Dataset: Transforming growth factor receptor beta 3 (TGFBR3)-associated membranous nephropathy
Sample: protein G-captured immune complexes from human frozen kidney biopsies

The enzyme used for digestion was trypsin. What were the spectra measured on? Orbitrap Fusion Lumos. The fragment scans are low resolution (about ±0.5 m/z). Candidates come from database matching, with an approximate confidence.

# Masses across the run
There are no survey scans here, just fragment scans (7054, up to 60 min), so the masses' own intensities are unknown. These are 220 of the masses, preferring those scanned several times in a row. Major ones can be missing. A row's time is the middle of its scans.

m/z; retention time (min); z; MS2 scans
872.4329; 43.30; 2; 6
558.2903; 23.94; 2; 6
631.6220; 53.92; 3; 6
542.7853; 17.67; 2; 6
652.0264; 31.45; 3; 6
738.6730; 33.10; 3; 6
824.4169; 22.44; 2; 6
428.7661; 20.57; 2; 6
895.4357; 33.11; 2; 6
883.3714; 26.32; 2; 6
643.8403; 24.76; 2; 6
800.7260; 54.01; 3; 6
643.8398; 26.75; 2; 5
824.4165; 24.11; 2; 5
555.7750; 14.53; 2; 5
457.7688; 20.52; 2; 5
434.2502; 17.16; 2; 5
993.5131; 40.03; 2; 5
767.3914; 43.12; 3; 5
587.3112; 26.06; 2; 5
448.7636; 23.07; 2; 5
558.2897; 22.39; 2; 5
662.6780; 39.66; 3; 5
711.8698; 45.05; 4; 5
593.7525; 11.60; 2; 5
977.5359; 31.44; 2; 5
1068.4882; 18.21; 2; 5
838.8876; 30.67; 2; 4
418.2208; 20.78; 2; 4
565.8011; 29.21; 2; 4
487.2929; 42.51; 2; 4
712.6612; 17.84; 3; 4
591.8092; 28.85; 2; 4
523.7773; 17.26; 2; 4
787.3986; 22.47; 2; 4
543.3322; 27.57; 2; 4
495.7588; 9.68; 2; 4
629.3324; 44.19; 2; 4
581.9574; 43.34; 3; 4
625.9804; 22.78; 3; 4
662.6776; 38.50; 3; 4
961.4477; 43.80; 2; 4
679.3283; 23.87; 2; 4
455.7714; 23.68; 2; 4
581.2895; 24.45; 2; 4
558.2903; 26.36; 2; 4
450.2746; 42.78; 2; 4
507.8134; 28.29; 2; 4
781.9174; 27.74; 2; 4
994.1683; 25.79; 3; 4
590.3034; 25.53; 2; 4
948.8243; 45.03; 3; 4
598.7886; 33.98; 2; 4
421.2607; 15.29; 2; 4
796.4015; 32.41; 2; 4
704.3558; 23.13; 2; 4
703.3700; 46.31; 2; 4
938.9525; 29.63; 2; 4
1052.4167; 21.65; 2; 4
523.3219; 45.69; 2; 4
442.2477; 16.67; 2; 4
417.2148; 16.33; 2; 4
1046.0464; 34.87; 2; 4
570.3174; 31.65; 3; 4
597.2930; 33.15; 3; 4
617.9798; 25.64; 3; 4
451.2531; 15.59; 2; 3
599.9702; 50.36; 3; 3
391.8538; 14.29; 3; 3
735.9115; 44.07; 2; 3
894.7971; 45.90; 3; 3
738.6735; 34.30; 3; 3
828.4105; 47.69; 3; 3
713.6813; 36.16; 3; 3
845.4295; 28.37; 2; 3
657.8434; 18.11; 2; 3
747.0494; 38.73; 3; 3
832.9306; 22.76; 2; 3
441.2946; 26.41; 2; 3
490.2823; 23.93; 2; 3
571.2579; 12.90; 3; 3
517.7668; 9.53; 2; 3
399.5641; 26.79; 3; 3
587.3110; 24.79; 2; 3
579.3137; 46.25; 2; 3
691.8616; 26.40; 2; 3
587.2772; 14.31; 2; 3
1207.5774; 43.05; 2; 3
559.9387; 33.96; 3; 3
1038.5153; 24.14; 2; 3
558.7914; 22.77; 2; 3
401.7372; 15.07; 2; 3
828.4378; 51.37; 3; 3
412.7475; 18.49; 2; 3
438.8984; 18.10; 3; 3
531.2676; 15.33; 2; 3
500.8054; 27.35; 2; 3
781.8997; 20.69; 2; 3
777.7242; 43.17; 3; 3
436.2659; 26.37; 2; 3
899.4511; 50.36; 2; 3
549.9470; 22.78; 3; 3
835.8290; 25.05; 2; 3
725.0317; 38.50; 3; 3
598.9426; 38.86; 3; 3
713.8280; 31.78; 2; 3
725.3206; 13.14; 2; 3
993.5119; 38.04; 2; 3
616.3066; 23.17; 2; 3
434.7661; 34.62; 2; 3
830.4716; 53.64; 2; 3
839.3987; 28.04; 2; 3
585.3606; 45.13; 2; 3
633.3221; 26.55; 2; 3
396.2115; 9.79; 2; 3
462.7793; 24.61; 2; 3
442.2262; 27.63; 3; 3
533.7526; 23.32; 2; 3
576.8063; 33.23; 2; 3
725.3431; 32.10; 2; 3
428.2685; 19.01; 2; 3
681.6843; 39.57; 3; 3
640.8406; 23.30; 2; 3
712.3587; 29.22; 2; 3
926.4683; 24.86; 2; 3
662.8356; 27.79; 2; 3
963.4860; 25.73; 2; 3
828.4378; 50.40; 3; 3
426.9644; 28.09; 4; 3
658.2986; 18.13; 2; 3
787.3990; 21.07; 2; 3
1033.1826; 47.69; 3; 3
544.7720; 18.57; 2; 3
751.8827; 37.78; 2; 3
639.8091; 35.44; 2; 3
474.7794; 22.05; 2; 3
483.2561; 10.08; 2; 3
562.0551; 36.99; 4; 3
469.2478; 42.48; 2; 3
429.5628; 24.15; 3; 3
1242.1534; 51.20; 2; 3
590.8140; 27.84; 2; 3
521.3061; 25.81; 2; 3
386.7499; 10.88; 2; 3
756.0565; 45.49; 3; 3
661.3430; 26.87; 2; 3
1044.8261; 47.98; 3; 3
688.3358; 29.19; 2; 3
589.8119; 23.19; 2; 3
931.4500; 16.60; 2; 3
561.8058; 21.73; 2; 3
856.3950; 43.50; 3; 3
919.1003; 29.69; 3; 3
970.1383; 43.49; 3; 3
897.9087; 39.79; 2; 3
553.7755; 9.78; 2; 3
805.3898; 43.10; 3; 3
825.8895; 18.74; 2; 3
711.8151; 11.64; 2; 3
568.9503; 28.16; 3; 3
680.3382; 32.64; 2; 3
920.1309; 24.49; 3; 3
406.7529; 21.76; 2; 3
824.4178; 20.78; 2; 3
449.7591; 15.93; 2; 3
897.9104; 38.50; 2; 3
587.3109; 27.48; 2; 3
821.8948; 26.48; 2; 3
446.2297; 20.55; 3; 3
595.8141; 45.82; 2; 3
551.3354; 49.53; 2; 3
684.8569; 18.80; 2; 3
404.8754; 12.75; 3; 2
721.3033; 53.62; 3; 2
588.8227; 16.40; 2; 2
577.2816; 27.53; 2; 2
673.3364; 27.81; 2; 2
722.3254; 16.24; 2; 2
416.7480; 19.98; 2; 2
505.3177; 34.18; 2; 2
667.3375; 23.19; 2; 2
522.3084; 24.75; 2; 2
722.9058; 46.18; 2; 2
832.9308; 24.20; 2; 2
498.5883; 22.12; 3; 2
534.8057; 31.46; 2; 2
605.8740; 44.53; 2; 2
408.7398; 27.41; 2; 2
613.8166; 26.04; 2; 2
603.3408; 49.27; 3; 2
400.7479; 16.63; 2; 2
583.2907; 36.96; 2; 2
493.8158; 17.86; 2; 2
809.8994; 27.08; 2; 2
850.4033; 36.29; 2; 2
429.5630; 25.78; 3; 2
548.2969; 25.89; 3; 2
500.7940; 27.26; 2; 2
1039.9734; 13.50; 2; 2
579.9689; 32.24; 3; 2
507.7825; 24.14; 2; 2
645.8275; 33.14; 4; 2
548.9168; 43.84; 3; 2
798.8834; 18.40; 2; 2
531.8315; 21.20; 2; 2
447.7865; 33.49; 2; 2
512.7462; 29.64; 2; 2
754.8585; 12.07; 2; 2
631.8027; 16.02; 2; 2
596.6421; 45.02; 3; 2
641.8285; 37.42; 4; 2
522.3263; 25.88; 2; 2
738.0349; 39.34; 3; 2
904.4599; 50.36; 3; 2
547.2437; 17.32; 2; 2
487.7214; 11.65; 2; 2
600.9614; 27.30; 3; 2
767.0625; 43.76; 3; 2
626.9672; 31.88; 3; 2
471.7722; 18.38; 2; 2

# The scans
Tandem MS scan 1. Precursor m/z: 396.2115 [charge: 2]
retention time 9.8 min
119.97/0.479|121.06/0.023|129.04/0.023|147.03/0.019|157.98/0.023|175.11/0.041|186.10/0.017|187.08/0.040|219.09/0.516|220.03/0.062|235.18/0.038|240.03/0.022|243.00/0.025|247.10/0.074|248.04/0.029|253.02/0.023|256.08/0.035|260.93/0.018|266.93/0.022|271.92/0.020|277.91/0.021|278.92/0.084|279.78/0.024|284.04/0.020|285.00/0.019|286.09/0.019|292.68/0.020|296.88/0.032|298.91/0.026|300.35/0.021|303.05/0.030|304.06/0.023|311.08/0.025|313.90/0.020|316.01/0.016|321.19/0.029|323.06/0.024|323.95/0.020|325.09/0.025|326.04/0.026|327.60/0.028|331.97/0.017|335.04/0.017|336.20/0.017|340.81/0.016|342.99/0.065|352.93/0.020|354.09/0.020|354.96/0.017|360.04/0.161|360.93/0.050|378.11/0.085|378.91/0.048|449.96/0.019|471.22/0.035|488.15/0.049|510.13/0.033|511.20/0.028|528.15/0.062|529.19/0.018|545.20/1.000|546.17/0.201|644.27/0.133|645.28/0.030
Match: FVGQGGAR (0.99)
From: Uromodulin (UMOD, P07911)
What each peak is:
ion	m/z
y1-NH3	157.98
y1	175.11
a2	219.09
b2	247.10
y3	303.05
y4	360.04
y4 isotope	360.93
y5	488.15
y6	545.20
y7	644.27
y7 isotope	645.28

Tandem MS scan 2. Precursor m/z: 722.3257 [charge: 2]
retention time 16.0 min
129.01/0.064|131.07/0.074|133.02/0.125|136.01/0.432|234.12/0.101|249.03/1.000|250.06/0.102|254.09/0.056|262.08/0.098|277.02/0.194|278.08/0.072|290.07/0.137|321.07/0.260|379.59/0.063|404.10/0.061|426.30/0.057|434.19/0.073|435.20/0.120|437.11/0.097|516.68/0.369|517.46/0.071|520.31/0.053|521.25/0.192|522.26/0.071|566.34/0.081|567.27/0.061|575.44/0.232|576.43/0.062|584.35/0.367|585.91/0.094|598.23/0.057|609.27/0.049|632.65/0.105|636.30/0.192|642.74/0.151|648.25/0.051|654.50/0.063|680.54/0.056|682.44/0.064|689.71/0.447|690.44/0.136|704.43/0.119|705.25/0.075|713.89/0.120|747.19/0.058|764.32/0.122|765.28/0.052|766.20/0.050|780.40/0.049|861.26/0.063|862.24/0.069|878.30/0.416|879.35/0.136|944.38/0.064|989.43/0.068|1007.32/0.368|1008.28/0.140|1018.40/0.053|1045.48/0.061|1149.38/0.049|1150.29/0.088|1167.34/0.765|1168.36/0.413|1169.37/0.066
Match: YIC(cam)ENQDSISSK (0.99)
From: Albumin (ALB, P02768)
What each peak is:
ion	m/z
y1-H2O	129.01
y2	234.12
a2	249.03
b2	277.02
y3	321.07
y4	434.19
b3	437.11
y5	521.25
y5 isotope	522.26
y10²⁺	584.35
y6	636.30
y7-NH3	747.19
y7	764.32
y7 isotope	765.28
y8-NH3	861.26
y8	878.30
y8 isotope	879.35
y9-H2O	989.43
y9	1007.32
y9 isotope	1008.28
y10-H2O	1149.38
y10-NH3	1150.29
y10	1167.34
y10 isotope	1168.36

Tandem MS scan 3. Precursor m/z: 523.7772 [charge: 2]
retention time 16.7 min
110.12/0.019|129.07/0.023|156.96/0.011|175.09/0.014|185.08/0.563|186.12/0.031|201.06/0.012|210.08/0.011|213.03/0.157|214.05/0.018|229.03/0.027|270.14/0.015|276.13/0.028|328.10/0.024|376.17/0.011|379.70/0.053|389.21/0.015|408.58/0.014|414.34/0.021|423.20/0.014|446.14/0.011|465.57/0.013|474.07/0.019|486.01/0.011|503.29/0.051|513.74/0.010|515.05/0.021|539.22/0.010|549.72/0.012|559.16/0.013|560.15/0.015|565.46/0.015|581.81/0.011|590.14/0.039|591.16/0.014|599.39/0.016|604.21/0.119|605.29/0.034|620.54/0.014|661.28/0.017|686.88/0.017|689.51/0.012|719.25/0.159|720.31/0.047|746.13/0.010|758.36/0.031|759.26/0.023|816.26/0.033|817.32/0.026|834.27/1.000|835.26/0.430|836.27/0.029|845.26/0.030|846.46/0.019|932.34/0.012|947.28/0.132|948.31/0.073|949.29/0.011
Match: VIDDTNITR (0.99)
From: Keratin, type I cytoskeletal 18 (KRT18, P05783) (or a close relative)
What each peak is:
ion	m/z
a2	185.08
b2	213.03
y2	276.13
b3	328.10
y4	503.29
y5	604.21
y5 isotope	605.29
y6	719.25
y6 isotope	720.31
y7-H2O	816.26
y7	834.27
y7 isotope	835.26
y8	947.28
y8 isotope	948.31

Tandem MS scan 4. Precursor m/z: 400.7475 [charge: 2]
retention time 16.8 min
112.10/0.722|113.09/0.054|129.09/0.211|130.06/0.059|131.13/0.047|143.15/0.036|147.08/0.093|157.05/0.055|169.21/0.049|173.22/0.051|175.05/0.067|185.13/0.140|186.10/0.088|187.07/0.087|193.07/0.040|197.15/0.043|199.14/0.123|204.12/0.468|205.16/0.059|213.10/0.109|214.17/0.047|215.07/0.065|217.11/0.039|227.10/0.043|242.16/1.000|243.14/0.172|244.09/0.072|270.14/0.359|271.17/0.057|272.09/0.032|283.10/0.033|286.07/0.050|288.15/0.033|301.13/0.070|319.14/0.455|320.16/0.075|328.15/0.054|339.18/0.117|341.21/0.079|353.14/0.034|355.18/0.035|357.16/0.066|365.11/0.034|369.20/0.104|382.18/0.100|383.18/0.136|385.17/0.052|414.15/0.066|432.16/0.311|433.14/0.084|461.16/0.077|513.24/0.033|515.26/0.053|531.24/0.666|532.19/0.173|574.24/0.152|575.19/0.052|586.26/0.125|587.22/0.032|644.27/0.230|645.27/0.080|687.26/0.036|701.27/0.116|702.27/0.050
Match: VGLVAVDK (0.95)
From: Complement C3 (C3, Q2UVX4, Bos taurus), a common contaminant
What each peak is:
ion	m/z
a2 or y1-H2O	129.09
y1	147.08
b2	157.05
a3	242.16
b3	270.14
a4	341.21
b4	369.20
y4-H2O	414.15
y4	432.16
y4 isotope	433.14
y5-H2O	513.24
y5	531.24
y5 isotope	532.19
y6	644.27
y6 isotope	645.27
y7	701.27
y7 isotope	702.27

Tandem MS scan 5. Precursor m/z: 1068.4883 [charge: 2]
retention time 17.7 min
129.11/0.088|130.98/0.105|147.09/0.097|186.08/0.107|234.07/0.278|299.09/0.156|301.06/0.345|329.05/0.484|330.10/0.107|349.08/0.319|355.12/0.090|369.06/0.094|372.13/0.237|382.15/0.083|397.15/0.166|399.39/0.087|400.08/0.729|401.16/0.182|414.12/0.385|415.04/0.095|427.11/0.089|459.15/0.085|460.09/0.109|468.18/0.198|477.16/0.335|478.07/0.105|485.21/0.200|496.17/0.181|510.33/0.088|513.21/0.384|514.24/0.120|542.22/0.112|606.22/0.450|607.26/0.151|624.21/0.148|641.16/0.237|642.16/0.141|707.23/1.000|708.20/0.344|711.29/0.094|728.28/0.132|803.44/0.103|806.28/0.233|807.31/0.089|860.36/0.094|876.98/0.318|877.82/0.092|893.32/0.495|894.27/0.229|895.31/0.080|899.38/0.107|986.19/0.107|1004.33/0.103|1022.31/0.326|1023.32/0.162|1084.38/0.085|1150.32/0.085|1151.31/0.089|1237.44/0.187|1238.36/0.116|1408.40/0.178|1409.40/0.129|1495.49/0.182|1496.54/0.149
Match: VDNALQSGNSQESVTEQDSK (0.99)
From: Immunoglobulin kappa light chain (P0DOX7) (or a close relative)
What each peak is:
ion	m/z
y1	147.09
y2	234.07
a3	301.06
b3	329.05
y3	349.08
a4	372.13
b4-H2O	382.15
b4	400.08
b4 isotope	401.16
y4-H2O	459.15
y4-NH3	460.09
y4	477.16
y4 isotope	478.07
a5	485.21
b5-NH3	496.17
b5	513.21
b5 isotope	514.24
y5	606.22
y5 isotope	607.26
b6-NH3	624.21
b6	641.16
y6	707.23
y6 isotope	708.20
b7-NH3	711.29
b7	728.28
y15-H2O²⁺	803.44
y7	806.28
y7 isotope	807.31
y8	893.32
y8 isotope	894.27
b9	899.38
y9-H2O	1004.33
y9	1022.31
y9 isotope	1023.32
y10	1150.32
y11	1237.44
y11 isotope	1238.36
y13	1408.40
y13 isotope	1409.40
y14	1495.49
y14 isotope	1496.54

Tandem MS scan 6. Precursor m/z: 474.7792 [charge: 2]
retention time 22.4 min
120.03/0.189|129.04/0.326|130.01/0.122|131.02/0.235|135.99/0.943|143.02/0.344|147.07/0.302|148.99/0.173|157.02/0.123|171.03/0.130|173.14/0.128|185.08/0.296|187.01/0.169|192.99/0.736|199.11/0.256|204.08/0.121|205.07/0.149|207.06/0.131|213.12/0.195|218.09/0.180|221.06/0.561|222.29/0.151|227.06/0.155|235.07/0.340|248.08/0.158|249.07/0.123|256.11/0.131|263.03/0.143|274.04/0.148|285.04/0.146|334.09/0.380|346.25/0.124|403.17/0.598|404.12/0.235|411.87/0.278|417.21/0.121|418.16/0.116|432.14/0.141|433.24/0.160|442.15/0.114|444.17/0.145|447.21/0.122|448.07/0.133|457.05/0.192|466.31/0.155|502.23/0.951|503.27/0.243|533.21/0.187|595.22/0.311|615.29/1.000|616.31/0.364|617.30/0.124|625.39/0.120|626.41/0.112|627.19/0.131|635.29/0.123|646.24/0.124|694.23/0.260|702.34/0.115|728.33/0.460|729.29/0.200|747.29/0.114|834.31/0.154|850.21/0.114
Match: GYILVGQAK (0.99)
From: C4b-binding protein alpha chain (C4BPA, P04003)
What each peak is:
ion	m/z
y1-H2O	129.04
Y immonium	135.99
y1	147.07
a2	192.99
y2	218.09
b2	221.06
b3	334.09
y3	346.25
y4	403.17
b4	447.21
y5	502.23
y5 isotope	503.27
y6	615.29
y6 isotope	616.31
y7	728.33
y7 isotope	729.29

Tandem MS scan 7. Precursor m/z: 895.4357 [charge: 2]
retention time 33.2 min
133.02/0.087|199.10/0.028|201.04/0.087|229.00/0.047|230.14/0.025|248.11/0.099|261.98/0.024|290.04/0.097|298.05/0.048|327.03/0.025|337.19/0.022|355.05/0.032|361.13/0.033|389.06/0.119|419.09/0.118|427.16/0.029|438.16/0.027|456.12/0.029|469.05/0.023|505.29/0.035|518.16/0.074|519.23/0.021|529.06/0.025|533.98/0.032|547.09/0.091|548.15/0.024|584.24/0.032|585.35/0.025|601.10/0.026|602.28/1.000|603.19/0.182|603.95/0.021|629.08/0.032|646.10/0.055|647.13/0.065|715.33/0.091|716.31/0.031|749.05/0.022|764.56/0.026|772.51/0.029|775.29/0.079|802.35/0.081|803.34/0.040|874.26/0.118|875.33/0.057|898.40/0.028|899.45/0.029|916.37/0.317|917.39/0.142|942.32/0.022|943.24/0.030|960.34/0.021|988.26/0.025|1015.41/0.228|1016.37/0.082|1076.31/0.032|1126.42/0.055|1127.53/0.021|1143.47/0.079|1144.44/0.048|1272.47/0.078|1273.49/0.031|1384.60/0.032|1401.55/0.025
Match: DIC(cam)EEQVNSLPGSITK (0.99)
From: Complement C3 (C3, P01024)
What each peak is:
ion	m/z
a2	201.04
b2	229.00
y2	248.11
b3	389.06
y5	505.29
b4	518.16
b4 isotope	519.23
y6-H2O	584.24
y6	602.28
y6 isotope	603.19
b5-H2O	629.08
b5	647.13
y7	715.33
y7 isotope	716.31
b6	775.29
y8	802.35
y8 isotope	803.34
b7	874.26
b7 isotope	875.33
y9-H2O	898.40
y9-NH3	899.45
y9	916.37
y9 isotope	917.39
a8	960.34
b8	988.26
y10	1015.41
y10 isotope	1016.37
y11-NH3	1126.42
y11-NH3 isotope	1127.53
y11	1143.47
y11 isotope	1144.44
y13-NH3	1384.60

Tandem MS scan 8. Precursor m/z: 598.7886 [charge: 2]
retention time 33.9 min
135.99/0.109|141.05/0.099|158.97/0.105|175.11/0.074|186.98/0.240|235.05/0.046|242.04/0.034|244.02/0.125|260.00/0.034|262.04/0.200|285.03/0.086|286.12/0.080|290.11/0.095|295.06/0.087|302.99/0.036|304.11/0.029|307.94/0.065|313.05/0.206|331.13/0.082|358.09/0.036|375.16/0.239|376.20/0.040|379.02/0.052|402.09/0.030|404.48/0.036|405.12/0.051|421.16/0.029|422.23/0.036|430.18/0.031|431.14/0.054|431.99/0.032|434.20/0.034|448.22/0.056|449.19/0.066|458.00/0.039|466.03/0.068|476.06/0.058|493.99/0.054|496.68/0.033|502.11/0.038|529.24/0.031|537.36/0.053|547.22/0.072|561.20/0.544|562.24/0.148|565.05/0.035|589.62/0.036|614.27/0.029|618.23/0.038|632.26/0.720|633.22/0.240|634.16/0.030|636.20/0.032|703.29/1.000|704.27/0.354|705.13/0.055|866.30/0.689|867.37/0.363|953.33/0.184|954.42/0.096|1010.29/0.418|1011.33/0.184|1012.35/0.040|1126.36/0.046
Match: ADGSYAAWLSR (0.99)
From: Complement C4-A (C4A, P0C0L4) (or a close relative)
What each peak is:
ion	m/z
Y immonium	135.99
y1	175.11
b2	186.98
b3	244.02
y2	262.04
a4	302.99
b4-H2O	313.05
b4	331.13
y3-NH3	358.09
y3	375.16
y3 isotope	376.20
b5-H2O	476.06
b5	493.99
b6-H2O	547.22
y4	561.20
y4 isotope	562.24
b6	565.05
y5-H2O	614.27
b7-H2O	618.23
y5	632.26
y5 isotope	633.22
b7	636.20
y6	703.29
y6 isotope	704.27
y7	866.30
y7 isotope	867.37
y8	953.33
y8 isotope	954.42
y9	1010.29
y9 isotope	1011.33

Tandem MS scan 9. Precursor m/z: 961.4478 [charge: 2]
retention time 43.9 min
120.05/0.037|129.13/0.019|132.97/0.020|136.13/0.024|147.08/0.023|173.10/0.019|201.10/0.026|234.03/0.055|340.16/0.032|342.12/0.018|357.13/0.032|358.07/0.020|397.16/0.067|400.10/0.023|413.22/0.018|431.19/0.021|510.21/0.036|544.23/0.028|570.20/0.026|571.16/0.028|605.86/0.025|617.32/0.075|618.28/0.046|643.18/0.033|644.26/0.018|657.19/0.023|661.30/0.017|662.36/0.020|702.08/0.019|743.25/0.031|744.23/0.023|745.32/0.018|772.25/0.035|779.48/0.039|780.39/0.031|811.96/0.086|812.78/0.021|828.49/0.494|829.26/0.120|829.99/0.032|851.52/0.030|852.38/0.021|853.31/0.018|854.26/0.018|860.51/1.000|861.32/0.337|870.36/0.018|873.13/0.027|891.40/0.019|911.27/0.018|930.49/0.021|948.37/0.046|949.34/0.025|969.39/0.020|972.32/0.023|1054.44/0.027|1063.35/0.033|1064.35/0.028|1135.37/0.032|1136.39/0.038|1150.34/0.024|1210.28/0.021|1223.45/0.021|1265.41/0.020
Match: TTPPM(ox)LDSDGSFFLYSK (0.98)
From: Immunoglobulin heavy constant gamma 3 (IGHG3, P01860) (or a close relative)
What each peak is:
ion	m/z
F immonium	120.05
Y immonium	136.13
y1	147.08
y2	234.03
y4	510.21
b5	544.23
b7	772.25
y14²⁺	811.96
y15²⁺	860.51
y7	891.40
y8-H2O	930.49
y8	948.37
y8 isotope	949.34
y9	1063.35

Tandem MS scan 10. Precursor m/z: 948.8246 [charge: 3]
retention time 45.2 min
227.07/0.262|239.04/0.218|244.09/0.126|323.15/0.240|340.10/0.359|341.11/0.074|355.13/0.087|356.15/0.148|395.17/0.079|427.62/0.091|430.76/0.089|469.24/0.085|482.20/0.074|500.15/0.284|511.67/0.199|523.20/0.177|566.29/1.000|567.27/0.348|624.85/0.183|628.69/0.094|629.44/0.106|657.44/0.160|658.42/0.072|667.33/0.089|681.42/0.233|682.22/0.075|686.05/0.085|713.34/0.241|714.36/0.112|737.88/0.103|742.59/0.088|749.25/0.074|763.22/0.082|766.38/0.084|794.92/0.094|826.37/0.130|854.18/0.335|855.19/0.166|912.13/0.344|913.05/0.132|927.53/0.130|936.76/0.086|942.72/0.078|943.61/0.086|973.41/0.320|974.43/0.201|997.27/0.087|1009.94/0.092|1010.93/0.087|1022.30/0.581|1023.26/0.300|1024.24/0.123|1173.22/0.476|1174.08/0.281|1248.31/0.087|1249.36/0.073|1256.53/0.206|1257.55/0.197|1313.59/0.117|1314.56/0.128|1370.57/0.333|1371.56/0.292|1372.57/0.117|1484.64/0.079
Match: THTC(cam)PPC(cam)PAPELLGGPSVFLFPPKPK (0.99)
From: Immunoglobulin gamma-1 heavy chain (P0DOX5) (or a close relative)
What each peak is:
ion	m/z
y2-NH3	227.07
b2	239.04
y2	244.09
b3	340.10
y3-NH3	355.13
b7²⁺	427.62
y4	469.24
b4-H2O	482.20
b4	500.15
b9²⁺	511.67
y5	566.29
y5 isotope	567.27
b11²⁺	624.85
y12²⁺	657.44
b12²⁺	681.42
y13²⁺	686.05
y6	713.34
y6 isotope	714.36
b13²⁺	737.88
y14²⁺	742.59
b14²⁺	766.38
b15²⁺	794.92
y7	826.37
b7	854.18
b7 isotope	855.19
y17²⁺	912.13
b18-H2O²⁺	927.53
b18²⁺	936.76
prec-H2O³⁺	942.72
y8	973.41
y8 isotope	974.43
b19²⁺	1009.94
b9	1022.30
b9 isotope	1023.26
y22²⁺	1173.22
b11	1248.31
b11 isotope	1249.36
y11	1256.53
y11 isotope	1257.55
y12	1313.59
y13	1370.57
y13 isotope	1371.56

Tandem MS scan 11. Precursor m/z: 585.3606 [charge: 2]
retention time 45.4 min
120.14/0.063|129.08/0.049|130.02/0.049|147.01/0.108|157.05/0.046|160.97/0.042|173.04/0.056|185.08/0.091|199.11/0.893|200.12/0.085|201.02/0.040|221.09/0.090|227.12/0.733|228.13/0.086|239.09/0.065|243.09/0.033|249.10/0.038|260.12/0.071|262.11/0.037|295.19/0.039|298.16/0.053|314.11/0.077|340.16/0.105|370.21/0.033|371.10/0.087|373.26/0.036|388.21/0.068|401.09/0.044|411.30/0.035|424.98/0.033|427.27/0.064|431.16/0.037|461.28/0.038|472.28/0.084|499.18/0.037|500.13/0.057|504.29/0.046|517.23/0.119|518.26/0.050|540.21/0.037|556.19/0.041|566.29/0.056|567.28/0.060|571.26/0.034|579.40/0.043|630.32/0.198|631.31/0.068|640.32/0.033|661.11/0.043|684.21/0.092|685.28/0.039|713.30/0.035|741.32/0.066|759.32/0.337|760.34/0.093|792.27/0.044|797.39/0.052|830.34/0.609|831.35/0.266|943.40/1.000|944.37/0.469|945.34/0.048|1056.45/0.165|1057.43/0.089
Match: ILLAELEQLK (0.99)
From: Vimentin (VIM, P08670)
What each peak is:
ion	m/z
y1-H2O	129.08
y1	147.01
a2	199.11
b2	227.12
y2-NH3	243.09
y2	260.12
b3	340.16
y3-H2O	370.21
y3-NH3 or y6-H2O²⁺	371.10
y3	388.21
b4	411.30
y8²⁺	472.28
y4-H2O	499.18
y4-NH3	500.13
y4	517.23
y4 isotope	518.26
b5	540.21
y5	630.32
y5 isotope	631.31
y6-H2O	741.32
y6	759.32
y6 isotope	760.34
y7	830.34
y7 isotope	831.35
y8	943.40
y8 isotope	944.37
y9	1056.45
y9 isotope	1057.43

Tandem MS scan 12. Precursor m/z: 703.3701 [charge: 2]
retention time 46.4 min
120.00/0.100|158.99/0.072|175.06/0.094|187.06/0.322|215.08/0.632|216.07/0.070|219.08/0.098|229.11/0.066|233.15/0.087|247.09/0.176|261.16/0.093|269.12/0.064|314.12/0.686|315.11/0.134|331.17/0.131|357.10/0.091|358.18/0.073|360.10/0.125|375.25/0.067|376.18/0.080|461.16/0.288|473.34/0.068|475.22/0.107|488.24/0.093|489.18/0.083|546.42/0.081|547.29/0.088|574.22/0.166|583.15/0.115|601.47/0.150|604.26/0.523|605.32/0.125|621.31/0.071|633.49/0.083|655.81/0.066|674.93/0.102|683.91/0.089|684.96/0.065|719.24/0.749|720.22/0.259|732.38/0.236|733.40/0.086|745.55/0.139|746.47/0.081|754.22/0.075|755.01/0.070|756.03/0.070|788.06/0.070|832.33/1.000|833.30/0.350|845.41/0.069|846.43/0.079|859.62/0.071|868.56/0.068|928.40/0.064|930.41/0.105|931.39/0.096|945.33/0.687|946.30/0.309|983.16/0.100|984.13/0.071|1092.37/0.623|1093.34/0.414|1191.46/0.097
Match: DVVFLLDGSEGVR (0.99)
From: Collagen alpha-3(VI) chain (COL6A3, P12111)
What each peak is:
ion	m/z
F immonium	120.00
y1	175.06
a2	187.06
b2	215.08
b3	314.12
y3	331.17
y7²⁺	360.10
b4	461.16
y9²⁺	473.34
y5	547.29
b5	574.22
y6	604.26
y6 isotope	605.32
y7	719.24
y7 isotope	720.22
y8	832.33
y8 isotope	833.30
y9	945.33
y9 isotope	946.30
y10	1092.37
y10 isotope	1093.34
y11	1191.46

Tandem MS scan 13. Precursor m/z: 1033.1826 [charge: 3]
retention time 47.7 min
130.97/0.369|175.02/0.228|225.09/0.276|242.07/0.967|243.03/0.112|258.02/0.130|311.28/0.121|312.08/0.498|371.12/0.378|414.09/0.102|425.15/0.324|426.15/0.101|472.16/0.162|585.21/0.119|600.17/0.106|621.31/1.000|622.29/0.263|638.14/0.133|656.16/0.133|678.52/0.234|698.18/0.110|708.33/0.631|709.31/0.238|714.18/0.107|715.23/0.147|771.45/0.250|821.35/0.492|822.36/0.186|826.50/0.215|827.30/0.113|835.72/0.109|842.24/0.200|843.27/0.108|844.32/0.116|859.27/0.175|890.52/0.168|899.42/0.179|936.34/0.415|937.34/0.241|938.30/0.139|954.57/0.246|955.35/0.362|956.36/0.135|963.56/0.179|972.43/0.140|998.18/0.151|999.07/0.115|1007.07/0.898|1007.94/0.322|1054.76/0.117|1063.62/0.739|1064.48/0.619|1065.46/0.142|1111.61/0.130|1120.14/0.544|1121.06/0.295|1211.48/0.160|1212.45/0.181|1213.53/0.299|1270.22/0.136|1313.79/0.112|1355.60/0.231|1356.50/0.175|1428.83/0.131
Match: LQETSNWLLSQQQADGSFQDLSPVIHR (0.99)
From: Complement C4-B (C4B, P0C0L5)
What each peak is:
ion	m/z
y1	175.02
b2-NH3	225.09
b2	242.07
y5²⁺	311.28
y2	312.08
b3	371.12
y3	425.15
y3 isotope	426.15
b4	472.16
y16³⁺	600.17
y5	621.31
y5 isotope	622.29
b6-NH3	656.16
y6	708.33
y6 isotope	709.31
y14²⁺	771.45
y7	821.35
y7 isotope	822.36
y15-H2O²⁺	826.50
y15²⁺	835.72
b7-NH3	842.24
b7-NH3 isotope	843.27
b7	859.27
y16-H2O²⁺	890.52
y16²⁺	899.42
y8	936.34
y8 isotope	937.34
b8-NH3	955.35
b8-NH3 isotope	956.36
y17²⁺	963.56
b8	972.43
y18²⁺	1007.07
y19²⁺	1063.62
y9	1064.48
y9 isotope	1065.46
y20²⁺	1120.14
y10	1211.48
y21²⁺	1213.53
y22²⁺	1270.22
y23²⁺	1313.79
y12	1355.60
y12 isotope	1356.50
y25²⁺	1428.83

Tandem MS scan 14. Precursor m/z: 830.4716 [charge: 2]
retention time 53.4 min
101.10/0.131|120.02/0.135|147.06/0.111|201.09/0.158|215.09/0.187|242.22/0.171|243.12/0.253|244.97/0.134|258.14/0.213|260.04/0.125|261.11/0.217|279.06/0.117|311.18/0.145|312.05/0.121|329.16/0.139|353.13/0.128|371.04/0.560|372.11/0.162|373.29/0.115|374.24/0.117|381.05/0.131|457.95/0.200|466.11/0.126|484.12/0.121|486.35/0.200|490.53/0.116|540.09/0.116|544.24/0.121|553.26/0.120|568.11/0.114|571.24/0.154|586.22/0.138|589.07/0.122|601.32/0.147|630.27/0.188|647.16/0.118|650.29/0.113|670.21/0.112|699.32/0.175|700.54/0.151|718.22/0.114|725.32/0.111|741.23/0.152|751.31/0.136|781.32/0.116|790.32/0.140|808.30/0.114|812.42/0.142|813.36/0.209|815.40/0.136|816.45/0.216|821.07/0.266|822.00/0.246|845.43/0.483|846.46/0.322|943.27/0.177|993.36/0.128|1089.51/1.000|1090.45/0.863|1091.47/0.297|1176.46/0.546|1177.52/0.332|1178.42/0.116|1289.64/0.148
Match: IEQLSPFPFDLLLK (0.99)
From: 2-oxoglutarate dehydrogenase complex component E1 (OGDH, Q02218)
What each peak is:
ion	m/z
F immonium	120.02
y1	147.06
a2	215.09
b2	243.12
y2	260.04
b3-H2O	353.13
b3	371.04
b3 isotope	372.11
b4-H2O	466.11
b4	484.12
y4	486.35
b5-H2O	553.26
b5	571.24
y5	601.32
b6-H2O	650.29
b7	815.40
y7	845.43
y7 isotope	846.46
y9	1089.51
y9 isotope	1090.45
y10	1176.46
y10 isotope	1177.52
y11	1289.64

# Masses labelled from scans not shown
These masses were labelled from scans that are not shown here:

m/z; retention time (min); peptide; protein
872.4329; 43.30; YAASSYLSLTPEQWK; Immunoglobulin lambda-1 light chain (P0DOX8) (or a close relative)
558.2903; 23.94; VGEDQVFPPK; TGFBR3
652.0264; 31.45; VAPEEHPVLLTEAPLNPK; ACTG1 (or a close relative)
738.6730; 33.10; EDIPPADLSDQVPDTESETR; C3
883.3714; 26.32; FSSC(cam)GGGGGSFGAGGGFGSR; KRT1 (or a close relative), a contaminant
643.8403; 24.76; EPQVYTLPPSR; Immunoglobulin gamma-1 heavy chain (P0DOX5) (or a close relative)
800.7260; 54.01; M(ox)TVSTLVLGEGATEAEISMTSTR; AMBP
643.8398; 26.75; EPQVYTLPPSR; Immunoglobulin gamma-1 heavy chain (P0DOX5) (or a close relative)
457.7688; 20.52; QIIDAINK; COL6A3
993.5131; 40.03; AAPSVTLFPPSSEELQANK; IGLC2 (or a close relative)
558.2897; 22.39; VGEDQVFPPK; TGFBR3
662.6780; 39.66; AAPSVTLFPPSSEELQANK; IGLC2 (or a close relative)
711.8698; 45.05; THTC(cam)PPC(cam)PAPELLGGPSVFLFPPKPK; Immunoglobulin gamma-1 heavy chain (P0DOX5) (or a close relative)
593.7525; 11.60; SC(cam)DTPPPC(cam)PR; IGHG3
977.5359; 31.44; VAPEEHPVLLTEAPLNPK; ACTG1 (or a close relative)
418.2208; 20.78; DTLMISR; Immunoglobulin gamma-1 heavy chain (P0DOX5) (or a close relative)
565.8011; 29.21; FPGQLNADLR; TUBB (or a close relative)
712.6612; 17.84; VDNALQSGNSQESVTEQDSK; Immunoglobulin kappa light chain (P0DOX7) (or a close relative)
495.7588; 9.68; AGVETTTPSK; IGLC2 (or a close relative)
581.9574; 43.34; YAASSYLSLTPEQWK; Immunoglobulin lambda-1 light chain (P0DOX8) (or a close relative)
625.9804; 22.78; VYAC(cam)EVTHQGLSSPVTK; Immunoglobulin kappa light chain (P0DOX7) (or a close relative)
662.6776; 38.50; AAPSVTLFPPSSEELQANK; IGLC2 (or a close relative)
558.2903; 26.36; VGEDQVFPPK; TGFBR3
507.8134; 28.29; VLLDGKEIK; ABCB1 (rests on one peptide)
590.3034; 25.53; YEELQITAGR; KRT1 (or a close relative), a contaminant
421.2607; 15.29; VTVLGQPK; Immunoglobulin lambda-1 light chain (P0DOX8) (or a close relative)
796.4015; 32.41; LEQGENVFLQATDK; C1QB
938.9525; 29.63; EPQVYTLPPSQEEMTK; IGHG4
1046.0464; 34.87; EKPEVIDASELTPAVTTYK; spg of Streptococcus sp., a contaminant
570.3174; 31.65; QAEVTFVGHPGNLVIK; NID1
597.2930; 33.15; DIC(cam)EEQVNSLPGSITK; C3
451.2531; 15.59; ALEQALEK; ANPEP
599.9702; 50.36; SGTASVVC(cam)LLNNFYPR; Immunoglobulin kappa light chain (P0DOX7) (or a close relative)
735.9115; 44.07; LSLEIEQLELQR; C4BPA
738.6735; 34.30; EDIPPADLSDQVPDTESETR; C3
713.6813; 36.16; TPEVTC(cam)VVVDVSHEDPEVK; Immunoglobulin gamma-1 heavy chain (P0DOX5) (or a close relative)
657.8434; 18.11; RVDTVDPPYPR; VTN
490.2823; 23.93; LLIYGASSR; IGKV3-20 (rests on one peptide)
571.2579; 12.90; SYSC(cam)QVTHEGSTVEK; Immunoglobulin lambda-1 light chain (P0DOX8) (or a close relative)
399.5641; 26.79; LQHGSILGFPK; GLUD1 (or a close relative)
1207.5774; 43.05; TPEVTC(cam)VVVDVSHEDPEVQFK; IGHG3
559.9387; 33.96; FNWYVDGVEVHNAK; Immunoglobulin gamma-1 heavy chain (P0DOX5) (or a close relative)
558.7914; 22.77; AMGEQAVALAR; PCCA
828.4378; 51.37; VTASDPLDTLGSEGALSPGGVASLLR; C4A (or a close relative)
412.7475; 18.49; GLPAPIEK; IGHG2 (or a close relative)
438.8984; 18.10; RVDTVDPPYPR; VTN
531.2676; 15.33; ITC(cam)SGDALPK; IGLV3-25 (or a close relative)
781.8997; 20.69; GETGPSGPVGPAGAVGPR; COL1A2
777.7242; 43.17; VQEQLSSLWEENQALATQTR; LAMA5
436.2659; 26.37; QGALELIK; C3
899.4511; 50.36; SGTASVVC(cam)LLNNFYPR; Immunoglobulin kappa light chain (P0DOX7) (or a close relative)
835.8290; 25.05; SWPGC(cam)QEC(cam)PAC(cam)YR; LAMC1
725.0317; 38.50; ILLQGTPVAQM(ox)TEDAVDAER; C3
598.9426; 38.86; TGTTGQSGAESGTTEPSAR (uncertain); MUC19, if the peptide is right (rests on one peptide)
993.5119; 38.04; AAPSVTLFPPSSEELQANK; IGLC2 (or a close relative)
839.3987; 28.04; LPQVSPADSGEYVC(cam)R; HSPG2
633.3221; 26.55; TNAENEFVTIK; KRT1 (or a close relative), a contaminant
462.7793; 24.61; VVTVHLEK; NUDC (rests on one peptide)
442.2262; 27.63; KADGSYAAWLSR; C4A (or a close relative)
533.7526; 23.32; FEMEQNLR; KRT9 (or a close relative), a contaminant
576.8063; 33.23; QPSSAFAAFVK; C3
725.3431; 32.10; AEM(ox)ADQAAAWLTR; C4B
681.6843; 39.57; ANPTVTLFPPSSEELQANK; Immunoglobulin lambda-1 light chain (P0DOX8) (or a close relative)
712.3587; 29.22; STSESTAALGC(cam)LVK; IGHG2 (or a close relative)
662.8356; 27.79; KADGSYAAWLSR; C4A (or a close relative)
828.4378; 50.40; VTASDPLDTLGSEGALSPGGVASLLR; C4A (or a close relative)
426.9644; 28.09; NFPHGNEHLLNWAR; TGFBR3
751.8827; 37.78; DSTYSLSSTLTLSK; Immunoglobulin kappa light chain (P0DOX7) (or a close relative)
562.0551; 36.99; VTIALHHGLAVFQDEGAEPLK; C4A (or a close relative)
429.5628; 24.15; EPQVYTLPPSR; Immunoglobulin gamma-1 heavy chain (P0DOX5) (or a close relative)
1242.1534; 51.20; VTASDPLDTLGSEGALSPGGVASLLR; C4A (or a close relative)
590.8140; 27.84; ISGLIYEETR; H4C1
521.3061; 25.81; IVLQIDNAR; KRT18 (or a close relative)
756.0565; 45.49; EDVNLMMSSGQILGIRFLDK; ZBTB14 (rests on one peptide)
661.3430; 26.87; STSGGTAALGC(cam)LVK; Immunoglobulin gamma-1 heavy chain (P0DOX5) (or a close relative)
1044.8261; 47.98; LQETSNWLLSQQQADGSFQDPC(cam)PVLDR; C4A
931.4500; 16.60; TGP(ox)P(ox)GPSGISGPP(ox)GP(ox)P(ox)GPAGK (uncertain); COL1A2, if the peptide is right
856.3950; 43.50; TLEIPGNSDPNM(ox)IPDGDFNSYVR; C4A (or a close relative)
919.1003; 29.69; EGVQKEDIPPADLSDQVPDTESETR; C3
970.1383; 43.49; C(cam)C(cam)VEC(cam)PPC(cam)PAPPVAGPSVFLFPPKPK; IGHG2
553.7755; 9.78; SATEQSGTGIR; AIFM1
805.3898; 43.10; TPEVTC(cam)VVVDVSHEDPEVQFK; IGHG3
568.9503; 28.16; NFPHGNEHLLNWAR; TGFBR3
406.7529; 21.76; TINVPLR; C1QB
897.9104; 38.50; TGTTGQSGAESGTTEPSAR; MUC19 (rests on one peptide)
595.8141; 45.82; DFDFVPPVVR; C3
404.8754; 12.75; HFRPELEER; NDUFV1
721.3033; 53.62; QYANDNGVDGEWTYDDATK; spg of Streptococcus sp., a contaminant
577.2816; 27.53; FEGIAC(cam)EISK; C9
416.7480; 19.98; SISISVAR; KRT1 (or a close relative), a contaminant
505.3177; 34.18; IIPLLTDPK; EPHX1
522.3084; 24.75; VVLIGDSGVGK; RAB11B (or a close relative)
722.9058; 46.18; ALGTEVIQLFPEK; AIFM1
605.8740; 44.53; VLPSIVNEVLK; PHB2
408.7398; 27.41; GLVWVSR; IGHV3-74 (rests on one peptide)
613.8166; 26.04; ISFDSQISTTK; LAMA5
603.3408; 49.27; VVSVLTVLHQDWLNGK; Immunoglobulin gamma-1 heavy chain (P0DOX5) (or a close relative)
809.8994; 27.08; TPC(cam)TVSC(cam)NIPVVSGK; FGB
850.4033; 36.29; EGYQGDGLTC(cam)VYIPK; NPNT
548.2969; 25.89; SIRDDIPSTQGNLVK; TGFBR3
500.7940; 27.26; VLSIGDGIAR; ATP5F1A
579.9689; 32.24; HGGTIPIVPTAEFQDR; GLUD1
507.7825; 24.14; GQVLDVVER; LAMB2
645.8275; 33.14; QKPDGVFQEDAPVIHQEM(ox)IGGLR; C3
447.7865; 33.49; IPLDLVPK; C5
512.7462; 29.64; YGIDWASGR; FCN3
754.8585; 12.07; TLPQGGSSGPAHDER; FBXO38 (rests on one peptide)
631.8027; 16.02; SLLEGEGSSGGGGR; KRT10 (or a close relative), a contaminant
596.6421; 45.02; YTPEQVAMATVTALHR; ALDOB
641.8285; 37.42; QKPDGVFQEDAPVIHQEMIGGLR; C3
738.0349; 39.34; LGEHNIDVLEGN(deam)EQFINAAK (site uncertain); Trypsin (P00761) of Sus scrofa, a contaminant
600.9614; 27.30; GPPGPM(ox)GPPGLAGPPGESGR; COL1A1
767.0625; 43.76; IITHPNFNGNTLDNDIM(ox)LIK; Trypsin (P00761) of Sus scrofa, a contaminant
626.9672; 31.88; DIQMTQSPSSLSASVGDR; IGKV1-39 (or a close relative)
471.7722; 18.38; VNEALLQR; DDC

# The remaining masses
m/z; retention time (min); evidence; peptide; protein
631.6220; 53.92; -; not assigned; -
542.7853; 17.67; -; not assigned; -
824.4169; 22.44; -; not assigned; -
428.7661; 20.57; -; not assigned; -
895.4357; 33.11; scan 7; DIC(cam)EEQVNSLPGSITK; C3
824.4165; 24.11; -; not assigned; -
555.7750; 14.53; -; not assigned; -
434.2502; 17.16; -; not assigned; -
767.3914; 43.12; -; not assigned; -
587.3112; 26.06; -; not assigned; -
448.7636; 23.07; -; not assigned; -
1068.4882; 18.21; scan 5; VDNALQSGNSQESVTEQDSK; Immunoglobulin kappa light chain (P0DOX7) (or a close relative)
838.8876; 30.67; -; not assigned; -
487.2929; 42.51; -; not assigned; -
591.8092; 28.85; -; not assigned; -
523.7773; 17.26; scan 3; VIDDTNITR; KRT18 (or a close relative)
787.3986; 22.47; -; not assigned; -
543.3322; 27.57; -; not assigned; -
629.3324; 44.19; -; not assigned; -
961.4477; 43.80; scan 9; TTPPM(ox)LDSDGSFFLYSK; IGHG3 (or a close relative)
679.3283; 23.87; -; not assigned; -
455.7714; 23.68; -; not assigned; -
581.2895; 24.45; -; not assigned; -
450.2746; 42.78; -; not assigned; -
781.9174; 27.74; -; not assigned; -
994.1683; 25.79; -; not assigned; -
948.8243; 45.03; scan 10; THTC(cam)PPC(cam)PAPELLGGPSVFLFPPKPK; Immunoglobulin gamma-1 heavy chain (P0DOX5) (or a close relative)
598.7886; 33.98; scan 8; ADGSYAAWLSR; C4A (or a close relative)
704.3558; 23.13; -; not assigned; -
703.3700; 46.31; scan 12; DVVFLLDGSEGVR; COL6A3
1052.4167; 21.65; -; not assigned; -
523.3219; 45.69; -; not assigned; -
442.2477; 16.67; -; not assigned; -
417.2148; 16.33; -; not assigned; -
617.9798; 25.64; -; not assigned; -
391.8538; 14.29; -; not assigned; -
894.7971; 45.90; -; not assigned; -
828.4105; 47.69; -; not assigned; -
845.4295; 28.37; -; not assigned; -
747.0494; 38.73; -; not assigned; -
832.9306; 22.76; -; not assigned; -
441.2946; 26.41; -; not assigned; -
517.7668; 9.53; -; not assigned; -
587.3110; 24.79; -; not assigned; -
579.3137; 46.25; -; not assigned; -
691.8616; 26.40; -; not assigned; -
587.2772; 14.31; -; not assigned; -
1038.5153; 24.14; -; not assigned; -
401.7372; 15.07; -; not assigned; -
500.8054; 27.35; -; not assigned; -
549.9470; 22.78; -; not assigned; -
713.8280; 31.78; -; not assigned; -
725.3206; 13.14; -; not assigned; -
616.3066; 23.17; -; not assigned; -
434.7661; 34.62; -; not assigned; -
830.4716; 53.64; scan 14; IEQLSPFPFDLLLK; OGDH
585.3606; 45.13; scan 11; ILLAELEQLK; VIM
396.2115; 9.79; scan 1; FVGQGGAR; UMOD
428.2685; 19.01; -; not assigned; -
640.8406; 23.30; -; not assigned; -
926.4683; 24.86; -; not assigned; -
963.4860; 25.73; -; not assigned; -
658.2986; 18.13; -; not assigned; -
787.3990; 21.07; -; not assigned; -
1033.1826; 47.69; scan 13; LQETSNWLLSQQQADGSFQDLSPVIHR; C4B
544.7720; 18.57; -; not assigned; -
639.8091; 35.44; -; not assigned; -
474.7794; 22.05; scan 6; GYILVGQAK; C4BPA
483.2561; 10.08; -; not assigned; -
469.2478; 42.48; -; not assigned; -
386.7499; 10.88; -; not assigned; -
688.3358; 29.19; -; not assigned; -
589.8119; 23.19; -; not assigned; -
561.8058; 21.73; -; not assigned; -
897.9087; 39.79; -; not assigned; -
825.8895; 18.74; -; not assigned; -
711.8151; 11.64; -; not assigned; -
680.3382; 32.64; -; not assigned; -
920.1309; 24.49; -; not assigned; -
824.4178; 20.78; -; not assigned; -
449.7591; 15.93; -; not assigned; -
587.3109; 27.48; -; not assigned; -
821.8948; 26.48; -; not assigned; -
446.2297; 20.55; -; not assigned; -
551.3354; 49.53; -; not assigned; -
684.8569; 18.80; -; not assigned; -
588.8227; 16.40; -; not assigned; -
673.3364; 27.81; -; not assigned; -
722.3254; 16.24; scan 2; YIC(cam)ENQDSISSK; ALB
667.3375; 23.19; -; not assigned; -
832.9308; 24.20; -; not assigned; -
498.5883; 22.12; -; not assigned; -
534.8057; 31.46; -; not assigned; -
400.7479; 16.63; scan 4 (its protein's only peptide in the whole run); VGLVAVDK; C3 of Bos taurus, a contaminant (rests on one peptide)
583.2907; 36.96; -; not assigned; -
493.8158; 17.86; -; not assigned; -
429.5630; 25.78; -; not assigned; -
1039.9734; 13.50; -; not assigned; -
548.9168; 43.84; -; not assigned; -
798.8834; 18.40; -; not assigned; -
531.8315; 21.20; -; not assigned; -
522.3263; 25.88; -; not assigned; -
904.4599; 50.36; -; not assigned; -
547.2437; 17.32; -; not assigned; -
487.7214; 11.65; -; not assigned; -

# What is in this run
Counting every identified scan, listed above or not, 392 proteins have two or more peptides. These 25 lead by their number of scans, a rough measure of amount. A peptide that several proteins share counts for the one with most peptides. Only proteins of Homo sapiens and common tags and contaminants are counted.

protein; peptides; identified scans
Basement membrane-specific heparan sulfate proteoglycan core protein (HSPG2, P98160); 86; 134
Complement C3 (C3, P01024); 37; 103
Complement C4-A (C4A, P0C0L4); 27; 89
Myosin-9 (MYH9, P35579); 63; 85
Laminin subunit alpha-5 (LAMA5, O15230); 53; 83
Collagen alpha-3(VI) chain (COL6A3, P12111); 58; 82
Immunoglobulin gamma-1 heavy chain (P0DOX5) (or a close relative); 16; 77
Immunoglobulin G-binding protein G (spg, P06654, Streptococcus sp.), a common contaminant; 15; 74
Trypsin (P00761, Sus scrofa), a common contaminant; 7; 72
Keratin, type II cytoskeletal 1 (KRT1, P04264), a common contaminant; 34; 70
Laminin subunit beta-2 (LAMB2, P55268); 40; 57
Laminin subunit gamma-1 (LAMC1, P11047); 36; 53
Alpha-actinin-4 (ACTN4, O43707); 36; 50
Immunoglobulin kappa light chain (P0DOX7) (or a close relative); 7; 50
Actin, cytoplasmic 2 (ACTG1, P63261); 17; 47
Myosin-11 (MYH11, P35749); 34; 44
Keratin, type I cytoskeletal 10 (KRT10, P13645), a common contaminant; 26; 44
Low-density lipoprotein receptor-related protein 2 (LRP2, P98164); 37; 40
Fibrillin-1 (FBN1, P35555); 35; 40
C4b-binding protein alpha chain (C4BPA, P04003); 21; 40
Transforming growth factor beta receptor type 3 (TGFBR3, Q03167); 14; 40
Filamin-A (FLNA, P21333); 35; 38
Complement C5 (C5, P01031); 27; 34
Collagen alpha-1(VI) chain (COL6A1, P12109); 20; 34
Clathrin heavy chain 1 (CLTC, Q00610); 30; 32